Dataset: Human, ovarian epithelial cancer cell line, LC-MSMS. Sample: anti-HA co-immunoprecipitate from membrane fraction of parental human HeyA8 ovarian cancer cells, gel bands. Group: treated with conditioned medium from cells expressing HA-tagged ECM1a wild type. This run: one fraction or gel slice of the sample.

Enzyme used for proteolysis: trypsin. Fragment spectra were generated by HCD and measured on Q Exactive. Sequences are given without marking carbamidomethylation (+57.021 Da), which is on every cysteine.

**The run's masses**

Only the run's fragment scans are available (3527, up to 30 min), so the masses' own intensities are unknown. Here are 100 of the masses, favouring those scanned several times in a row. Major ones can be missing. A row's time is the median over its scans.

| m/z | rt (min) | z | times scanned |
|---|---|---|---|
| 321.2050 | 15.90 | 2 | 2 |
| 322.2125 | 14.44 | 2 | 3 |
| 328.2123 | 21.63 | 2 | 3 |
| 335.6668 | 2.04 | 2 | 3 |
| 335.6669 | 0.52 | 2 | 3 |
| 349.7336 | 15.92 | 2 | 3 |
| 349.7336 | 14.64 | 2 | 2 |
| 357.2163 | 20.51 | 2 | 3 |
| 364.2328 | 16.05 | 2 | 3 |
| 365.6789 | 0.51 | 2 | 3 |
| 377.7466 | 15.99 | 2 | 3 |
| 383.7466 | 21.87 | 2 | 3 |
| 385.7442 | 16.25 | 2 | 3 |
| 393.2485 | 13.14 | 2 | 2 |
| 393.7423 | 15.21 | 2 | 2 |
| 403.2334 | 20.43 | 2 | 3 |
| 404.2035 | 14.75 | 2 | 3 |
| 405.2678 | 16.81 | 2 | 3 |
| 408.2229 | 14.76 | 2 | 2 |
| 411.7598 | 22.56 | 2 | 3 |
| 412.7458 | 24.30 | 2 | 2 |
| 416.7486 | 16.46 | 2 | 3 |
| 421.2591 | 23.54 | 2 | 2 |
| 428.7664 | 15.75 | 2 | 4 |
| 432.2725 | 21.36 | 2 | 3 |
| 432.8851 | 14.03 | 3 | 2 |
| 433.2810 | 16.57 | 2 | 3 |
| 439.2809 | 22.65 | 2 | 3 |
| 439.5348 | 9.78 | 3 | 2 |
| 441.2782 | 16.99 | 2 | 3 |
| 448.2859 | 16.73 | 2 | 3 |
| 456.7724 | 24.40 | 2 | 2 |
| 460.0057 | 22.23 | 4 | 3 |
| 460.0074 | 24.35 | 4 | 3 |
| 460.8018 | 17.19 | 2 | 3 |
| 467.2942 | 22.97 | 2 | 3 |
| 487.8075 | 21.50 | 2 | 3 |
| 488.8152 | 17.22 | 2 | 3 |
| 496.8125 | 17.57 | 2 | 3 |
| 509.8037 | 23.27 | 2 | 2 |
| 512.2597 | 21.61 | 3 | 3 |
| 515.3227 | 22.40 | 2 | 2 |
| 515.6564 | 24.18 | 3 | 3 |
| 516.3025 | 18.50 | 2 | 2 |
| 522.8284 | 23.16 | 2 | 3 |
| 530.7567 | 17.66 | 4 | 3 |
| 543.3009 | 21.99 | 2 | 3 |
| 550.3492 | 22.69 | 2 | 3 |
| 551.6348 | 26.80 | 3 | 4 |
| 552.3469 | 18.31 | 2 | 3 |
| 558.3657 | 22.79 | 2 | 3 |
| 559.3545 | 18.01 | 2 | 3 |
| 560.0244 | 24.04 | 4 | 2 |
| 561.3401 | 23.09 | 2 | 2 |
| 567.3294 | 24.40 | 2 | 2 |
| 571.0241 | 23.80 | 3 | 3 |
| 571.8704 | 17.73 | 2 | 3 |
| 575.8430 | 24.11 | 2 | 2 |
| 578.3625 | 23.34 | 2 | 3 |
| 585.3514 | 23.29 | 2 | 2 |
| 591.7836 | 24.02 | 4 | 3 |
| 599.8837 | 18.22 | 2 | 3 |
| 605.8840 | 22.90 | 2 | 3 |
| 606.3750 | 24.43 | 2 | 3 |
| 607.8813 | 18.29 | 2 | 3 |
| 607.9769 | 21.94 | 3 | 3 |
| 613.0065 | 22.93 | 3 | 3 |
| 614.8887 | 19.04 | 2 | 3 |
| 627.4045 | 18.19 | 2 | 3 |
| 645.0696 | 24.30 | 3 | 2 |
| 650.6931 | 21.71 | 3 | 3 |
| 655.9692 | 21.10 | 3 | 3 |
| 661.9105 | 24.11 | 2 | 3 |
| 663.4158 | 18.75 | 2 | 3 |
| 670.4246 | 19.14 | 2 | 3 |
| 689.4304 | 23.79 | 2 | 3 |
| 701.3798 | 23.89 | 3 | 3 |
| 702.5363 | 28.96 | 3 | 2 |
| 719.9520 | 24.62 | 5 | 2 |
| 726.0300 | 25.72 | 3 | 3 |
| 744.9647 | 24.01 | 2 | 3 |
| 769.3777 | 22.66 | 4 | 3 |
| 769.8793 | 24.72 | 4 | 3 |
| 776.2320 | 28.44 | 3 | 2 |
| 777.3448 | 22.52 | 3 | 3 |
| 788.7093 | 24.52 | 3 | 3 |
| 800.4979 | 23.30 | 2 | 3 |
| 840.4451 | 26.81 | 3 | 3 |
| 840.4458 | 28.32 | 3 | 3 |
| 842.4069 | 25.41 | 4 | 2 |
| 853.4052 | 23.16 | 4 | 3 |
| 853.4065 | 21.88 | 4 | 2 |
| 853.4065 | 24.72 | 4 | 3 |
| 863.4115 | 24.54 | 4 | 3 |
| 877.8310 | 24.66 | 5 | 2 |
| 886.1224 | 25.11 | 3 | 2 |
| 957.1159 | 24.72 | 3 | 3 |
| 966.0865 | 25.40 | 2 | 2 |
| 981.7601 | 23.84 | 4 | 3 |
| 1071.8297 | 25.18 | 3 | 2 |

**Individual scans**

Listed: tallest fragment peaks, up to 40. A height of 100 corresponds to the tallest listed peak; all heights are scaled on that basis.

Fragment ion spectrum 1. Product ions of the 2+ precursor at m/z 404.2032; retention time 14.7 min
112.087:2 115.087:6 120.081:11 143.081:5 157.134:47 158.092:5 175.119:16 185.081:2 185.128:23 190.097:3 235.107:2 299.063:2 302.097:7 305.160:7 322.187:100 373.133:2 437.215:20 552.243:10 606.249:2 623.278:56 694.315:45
Peak identities:
mz,ion
175.119,y1 +R
322.187,y2 +F
437.215,y3 +D
552.243,y4 +D
623.278,y5 +A
694.315,y6 +A
185.128,b2 +LA
158.092,y1-NH3
305.160,y2-NH3
606.249,y5-NH3
157.134,a2
115.087,AA-CO internal
143.081,AA internal
302.097,ADD internal
373.133,AADD internal
112.087,immonium R-NH3
120.081,immonium F
Call: LAADDFR (99%)

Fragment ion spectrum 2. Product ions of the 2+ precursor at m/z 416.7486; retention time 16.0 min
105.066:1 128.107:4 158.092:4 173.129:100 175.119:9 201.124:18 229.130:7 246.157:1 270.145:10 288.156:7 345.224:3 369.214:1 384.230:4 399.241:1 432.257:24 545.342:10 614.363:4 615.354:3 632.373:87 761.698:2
Peak identities:
mz,ion
175.119,y1 +R
246.157,y2 +A
345.224,y3 +V
432.257,y4 +S
545.342,y5 +I
632.373,y6 +S
201.124,b2 +SI
288.156,b3 +S
158.092,y1-NH3
229.130,y2-NH3
614.363,y6-H2O
270.145,b3-H2O
173.129,a2
Call: SISISVAR (99%)

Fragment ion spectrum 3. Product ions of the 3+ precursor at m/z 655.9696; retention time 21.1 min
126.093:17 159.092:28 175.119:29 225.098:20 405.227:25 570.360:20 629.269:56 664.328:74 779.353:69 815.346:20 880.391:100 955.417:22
Peak identities:
mz,ion
175.119,y1 +R
405.227,y3 +VM
664.328,y5 +CV
779.353,y6 +D
225.098,b2 +SH
629.269,b5 +FEQ
815.346,b6 +W
159.092,immonium W
Call: SHFEQWGTLTDCVVMR (99%)

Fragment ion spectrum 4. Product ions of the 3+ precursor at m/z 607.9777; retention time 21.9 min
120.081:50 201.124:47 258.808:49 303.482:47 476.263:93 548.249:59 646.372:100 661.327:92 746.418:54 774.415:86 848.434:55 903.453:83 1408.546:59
Peak identities:
mz,ion
476.263,y4
646.372,y6 +GI
848.434,y8 +SD
548.249,b4
661.327,b5 +I
774.415,b6 +L
903.453,b7 +E
746.418,a6
120.081,immonium F
Call: RFDEILEASDGIMVAR (90%)

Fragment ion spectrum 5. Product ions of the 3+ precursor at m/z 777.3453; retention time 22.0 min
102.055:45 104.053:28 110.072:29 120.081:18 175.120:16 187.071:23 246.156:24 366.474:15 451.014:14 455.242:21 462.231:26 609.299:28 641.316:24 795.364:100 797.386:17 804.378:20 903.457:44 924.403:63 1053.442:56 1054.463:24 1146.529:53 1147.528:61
Peak identities:
mz,ion
175.120,y1 +R
246.156,y2 +A
462.231,y4 +SE
609.299,y5 +F
795.364,y7 +GE
924.403,y8 +E
1053.442,y9 +E
455.242,b4
641.316,b5 +W
804.378,b6 +Y
903.457,b7 +V
1146.529,b10 +GEG
187.071,GE internal
102.055,immonium E
104.053,immonium M
110.072,immonium H
120.081,immonium F
1147.528,b10+i
Call: AFVHWYVGEGMEEGEFSEAR (99%)

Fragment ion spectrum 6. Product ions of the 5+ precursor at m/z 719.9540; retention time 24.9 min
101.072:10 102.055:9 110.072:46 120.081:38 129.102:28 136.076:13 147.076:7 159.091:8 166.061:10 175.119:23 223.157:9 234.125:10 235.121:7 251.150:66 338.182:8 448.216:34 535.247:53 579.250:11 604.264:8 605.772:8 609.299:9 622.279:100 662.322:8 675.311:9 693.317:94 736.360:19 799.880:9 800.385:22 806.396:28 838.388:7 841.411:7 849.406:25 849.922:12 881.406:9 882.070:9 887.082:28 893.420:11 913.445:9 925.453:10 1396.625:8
Peak identities:
mz,ion
175.119,y1 +R
448.216,y4 +GTD
535.247,y5 +S
622.279,y6 +S
693.317,y7 +A
806.396,y8 +L
251.150,b2 +LH
338.182,b3 +S
838.388,b7
605.772,b10^2 +KDE
662.322,b11^2 +I
799.880,b13^2 +FQ
913.445,b15^2 +VQ
609.299,b15^3
604.264,y6-H2O
675.311,y7-H2O
234.125,b4-H2O^2
223.157,a2
235.121,PH internal
579.250,PHNET internal
101.072,immonium Q
102.055,immonium E
110.072,immonium H
120.081,immonium F
159.091,immonium W
Call: LHSFESHKDEIFQVQWSPHNETILASSGTDR (90%)

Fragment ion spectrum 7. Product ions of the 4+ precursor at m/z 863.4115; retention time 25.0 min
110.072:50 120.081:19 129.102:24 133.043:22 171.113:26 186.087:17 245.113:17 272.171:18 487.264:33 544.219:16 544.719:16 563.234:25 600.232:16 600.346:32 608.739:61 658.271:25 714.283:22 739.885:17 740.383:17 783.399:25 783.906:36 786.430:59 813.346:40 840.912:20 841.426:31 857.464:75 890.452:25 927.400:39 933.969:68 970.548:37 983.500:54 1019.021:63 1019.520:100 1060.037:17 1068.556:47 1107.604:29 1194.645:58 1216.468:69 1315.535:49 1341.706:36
Peak identities:
mz,ion
272.171,y2 +PR
487.264,y4 +NT
600.346,y5 +I
786.430,y6 +W
857.464,y7 +A
970.548,y8 +L
1107.604,y9 +H
1194.645,y10 +S
1341.706,y11 +F
739.885,y12^2 +H
783.399,y13^2 +S
840.912,y14^2 +D
890.452,y15^2 +V
933.969,y16^2 +S
983.500,y17^2 +V
1019.021,y18^2 +A
1068.556,y19^2 +V
186.087,b2 +AN
714.283,b6
813.346,b7 +V
927.400,b8 +N
544.219,b9^2 +C
1216.468,b10 +E
608.739,b10^2
1315.535,b11 +V
658.271,b11^2
1060.037,y19-NH3^2
600.232,b10-NH3^2
171.113,VA internal
110.072,immonium H
120.081,immonium F
133.043,immonium C(cam)
544.719,b9^2+i
740.383,y12^2+i
783.906,y13^2+i
1019.520,y18^2+i
Call: ANEFHDVNCEVVAVSVDSHFSHLAWINTPR (99%)

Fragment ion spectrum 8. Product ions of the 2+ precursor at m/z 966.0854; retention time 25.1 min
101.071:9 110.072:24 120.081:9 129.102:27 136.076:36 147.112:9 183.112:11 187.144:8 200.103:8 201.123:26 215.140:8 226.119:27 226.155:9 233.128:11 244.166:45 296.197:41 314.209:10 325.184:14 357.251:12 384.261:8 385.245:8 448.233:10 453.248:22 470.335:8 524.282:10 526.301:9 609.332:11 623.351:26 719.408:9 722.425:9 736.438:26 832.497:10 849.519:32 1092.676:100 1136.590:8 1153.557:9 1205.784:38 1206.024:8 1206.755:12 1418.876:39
Peak identities:
mz,ion
147.112,y1 +K
244.166,y2 +P
357.251,y3 +L
470.335,y4 +L
1092.676,y10
1418.876,y14
201.123,b2 +VT
314.209,b3 +I
385.245,b4 +A
129.102,y1-H2O
226.155,y2-H2O
183.112,b2-H2O
296.197,b3-H2O
609.332,b7-H2O
187.144,TI-CO internal
200.103,AQ internal
215.140,TI internal
453.248,PNIQ internal
524.282,PNIQA internal
623.351,PNIQAV internal
101.071,immonium Q
Call: VTIAQGGVLPNIQAVLLPK (99%)

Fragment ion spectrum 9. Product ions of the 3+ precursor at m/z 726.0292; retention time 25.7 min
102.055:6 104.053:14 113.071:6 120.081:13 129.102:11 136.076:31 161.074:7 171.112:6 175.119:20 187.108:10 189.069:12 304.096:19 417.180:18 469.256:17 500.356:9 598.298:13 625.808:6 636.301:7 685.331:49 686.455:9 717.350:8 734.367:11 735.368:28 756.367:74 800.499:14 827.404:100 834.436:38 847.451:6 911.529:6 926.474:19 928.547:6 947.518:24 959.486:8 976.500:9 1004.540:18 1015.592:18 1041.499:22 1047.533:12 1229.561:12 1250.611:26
Peak identities:
mz,ion
175.119,y1 +R
469.256,y3 +FF
598.298,y4 +E
685.331,y5 +S
756.367,y6 +A
827.404,y7 +A
926.474,y8 +V
1041.499,y9 +D
1229.561,y11 +GM
636.301,b6
735.368,b7 +V
834.436,b8 +V
947.518,b9 +I
1004.540,b10 +G
1250.611,b12 +MD
625.808,b12^2
717.350,b7-H2O
161.074,GM-CO internal
171.112,IG internal
189.069,GM internal
304.096,GMD internal
417.180,IGMD internal
102.055,immonium E
104.053,immonium M
120.081,immonium F
136.076,immonium Y
Call: AGYTDKVVIGMDVAASEFFR (99%)

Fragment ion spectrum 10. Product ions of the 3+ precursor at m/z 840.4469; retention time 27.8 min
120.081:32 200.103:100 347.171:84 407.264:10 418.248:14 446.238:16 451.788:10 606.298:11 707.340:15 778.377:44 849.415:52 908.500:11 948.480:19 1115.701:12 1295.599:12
Peak identities:
mz,ion
606.298,y5
707.340,y6 +T
778.377,y7 +A
849.415,y8 +A
948.480,y9 +V
200.103,b2 +AQ
347.171,b3 +F
446.238,b4 +V
418.248,a4
407.264,VPLP internal
120.081,immonium F
Call: AQFVPLPVSVSVEFAVAATDCIAK (90%)

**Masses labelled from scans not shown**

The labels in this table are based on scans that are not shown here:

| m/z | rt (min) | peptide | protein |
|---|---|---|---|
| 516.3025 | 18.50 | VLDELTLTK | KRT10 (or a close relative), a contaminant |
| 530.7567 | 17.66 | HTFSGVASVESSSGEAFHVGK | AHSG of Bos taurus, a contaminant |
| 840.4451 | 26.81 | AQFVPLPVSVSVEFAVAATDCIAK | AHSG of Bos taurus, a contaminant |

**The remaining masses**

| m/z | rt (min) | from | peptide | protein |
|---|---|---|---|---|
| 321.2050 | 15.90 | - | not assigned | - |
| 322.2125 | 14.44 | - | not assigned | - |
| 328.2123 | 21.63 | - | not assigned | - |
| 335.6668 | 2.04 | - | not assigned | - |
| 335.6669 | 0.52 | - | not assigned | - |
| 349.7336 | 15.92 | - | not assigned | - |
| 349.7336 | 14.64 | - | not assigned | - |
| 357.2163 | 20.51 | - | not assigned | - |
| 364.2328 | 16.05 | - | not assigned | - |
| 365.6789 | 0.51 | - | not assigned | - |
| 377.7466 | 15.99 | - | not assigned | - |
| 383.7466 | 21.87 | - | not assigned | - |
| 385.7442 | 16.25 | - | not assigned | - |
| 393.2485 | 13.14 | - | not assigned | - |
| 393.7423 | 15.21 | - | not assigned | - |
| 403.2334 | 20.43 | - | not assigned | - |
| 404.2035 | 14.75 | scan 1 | LAADDFR | KRT10 (or a close relative), a contaminant |
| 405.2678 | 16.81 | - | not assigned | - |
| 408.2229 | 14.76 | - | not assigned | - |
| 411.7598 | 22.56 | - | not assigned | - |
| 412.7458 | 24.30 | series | probably an ethoxylated polymer, in a series with steps of C2H4O | - |
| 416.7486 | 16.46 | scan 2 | SISISVAR | KRT1 (or a close relative), a contaminant |
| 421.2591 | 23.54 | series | probably an ethoxylated polymer, in a series with steps of C2H4O | - |
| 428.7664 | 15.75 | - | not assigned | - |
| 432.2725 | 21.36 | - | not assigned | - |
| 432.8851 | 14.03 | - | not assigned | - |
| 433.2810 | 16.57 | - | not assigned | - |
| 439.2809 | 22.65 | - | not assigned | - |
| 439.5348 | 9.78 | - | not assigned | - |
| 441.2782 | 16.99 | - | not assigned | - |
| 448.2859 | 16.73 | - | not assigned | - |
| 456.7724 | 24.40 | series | probably an ethoxylated polymer, in a series with steps of C2H4O | - |
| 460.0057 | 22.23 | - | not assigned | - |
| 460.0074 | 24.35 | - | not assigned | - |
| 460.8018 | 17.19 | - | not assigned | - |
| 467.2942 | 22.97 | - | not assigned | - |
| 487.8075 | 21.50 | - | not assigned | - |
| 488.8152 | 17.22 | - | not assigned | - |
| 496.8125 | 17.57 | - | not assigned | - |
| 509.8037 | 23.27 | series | probably an ethoxylated polymer, in a series with steps of C2H4O | - |
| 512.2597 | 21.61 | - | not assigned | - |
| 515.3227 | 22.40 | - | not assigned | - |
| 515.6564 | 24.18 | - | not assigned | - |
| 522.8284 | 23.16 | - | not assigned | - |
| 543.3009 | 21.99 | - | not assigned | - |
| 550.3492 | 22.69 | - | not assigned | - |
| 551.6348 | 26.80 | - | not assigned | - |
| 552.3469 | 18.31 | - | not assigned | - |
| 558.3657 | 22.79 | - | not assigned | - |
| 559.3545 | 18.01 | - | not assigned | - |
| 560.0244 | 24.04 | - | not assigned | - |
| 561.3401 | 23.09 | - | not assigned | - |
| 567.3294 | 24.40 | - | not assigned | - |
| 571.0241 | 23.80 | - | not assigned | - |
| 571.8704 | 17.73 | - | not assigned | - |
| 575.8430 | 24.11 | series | probably an ethoxylated polymer, in a series with steps of C2H4O | - |
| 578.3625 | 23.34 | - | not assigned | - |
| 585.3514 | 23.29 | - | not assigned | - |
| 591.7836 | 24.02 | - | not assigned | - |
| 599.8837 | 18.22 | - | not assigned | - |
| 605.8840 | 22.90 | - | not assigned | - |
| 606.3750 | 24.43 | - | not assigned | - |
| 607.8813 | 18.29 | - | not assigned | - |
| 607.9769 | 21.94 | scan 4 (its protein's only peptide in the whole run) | RFDEILEASDGIMVAR | PKM (rests on one peptide) |
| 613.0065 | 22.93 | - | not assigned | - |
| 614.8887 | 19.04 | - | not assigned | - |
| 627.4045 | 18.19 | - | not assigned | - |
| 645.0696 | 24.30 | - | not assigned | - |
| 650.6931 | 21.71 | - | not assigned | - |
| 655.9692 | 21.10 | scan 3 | SHFEQWGTLTDCVVMR | HNRNPA1 (or a close relative) |
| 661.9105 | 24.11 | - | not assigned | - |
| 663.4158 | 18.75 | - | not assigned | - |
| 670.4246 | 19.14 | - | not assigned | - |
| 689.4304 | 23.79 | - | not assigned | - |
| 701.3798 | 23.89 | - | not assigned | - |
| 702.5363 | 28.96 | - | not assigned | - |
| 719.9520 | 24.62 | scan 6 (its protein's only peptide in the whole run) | LHSFESHKDEIFQVQWSPHNETILASSGTDR | RBBP4 (rests on one peptide) |
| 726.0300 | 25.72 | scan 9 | AGYTDKVVIGMDVAASEFFR | ENO1 |
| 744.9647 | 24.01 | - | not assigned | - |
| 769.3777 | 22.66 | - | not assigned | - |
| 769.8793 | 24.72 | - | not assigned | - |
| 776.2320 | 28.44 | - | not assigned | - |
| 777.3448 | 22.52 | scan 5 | AFVHWYVGEGMEEGEFSEAR | TUBA1A (or a close relative) |
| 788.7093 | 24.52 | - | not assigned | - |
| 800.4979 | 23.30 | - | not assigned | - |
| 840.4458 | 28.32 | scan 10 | AQFVPLPVSVSVEFAVAATDCIAK | AHSG of Bos taurus, a contaminant |
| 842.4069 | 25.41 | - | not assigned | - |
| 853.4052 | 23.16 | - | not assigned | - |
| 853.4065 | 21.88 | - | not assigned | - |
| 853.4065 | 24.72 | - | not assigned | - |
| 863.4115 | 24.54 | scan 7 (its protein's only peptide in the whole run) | ANEFHDVNCEVVAVSVDSHFSHLAWINTPR | PRDX3 (rests on one peptide) |
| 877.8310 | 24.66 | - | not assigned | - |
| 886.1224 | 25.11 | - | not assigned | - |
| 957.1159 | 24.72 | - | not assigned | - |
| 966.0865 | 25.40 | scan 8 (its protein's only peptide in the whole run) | VTIAQGGVLPNIQAVLLPK | H2AC1 (or a close relative) (rests on one peptide) |
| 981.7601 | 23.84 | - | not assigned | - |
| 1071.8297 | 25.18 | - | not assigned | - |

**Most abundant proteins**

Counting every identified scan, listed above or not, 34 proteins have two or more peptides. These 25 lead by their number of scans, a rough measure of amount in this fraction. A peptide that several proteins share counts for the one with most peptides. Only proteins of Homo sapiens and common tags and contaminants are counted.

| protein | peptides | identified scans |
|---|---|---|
| Alpha-2-HS-glycoprotein (AHSG, P12763, Bos taurus), a common contaminant | 3 | 32 |
| Keratin, type II cytoskeletal 1 (KRT1, P04264), a common contaminant | 22 | 30 |
| Elongation factor 1-alpha 1 (EEF1A1, P68104) (or a close relative) | 2 | 29 |
| Heat shock protein HSP 90-beta (HSP90AB1, P08238) | 4 | 22 |
| Keratin, type I cytoskeletal 10 (KRT10, P13645), a common contaminant | 13 | 17 |
| Trypsin (P00761, Sus scrofa), a common contaminant | 4 | 17 |
| Keratin, type I cytoskeletal 9 (KRT9, P35527), a common contaminant | 14 | 16 |
| Myosin-13 (MYH13, Q9UKX3) | 13 | 15 |
| Keratin, type II cytoskeletal 2 epidermal (KRT2, P35908), a common contaminant | 13 | 13 |
| Glyceraldehyde-3-phosphate dehydrogenase (GAPDH, P04406) | 3 | 13 |
| Albumin (ALB, P02769, Bos taurus), a common contaminant | 2 | 12 |
| Actin, cytoplasmic 2 (ACTG1, P63261) (or a close relative) | 7 | 11 |
| 60 kDa heat shock protein, mitochondrial (HSPD1, P10809) | 5 | 10 |
| Alpha-enolase (ENO1, P06733) | 5 | 8 |
| Hornerin (HRNR, Q86YZ3), a common contaminant | 7 | 7 |
| Elongation factor 2 (EEF2, P13639) | 3 | 7 |
| Keratin, type I cytoskeletal 13 (KRT13, P13646), a common contaminant | 5 | 5 |
| Keratin, type I cytoskeletal 14 (KRT14, P02533), a common contaminant | 4 | 4 |
| Keratin, type II cytoskeletal 5 (KRT5, P13647), a common contaminant | 3 | 4 |
| Transketolase (TKT, P29401) | 2 | 4 |
| Vimentin (VIM, P08670) | 2 | 4 |
| Tubulin alpha-1A chain (TUBA1A, Q71U36) (or a close relative) | 2 | 4 |
| Actin, alpha skeletal muscle (ACTA1, P68133) (or a close relative) | 3 | 3 |
| Keratin, type II cytoskeletal 4 (KRT4, P19013), a common contaminant | 3 | 3 |
| Heterogeneous nuclear ribonucleoprotein A1 (HNRNPA1, P09651) (or a close relative) | 2 | 3 |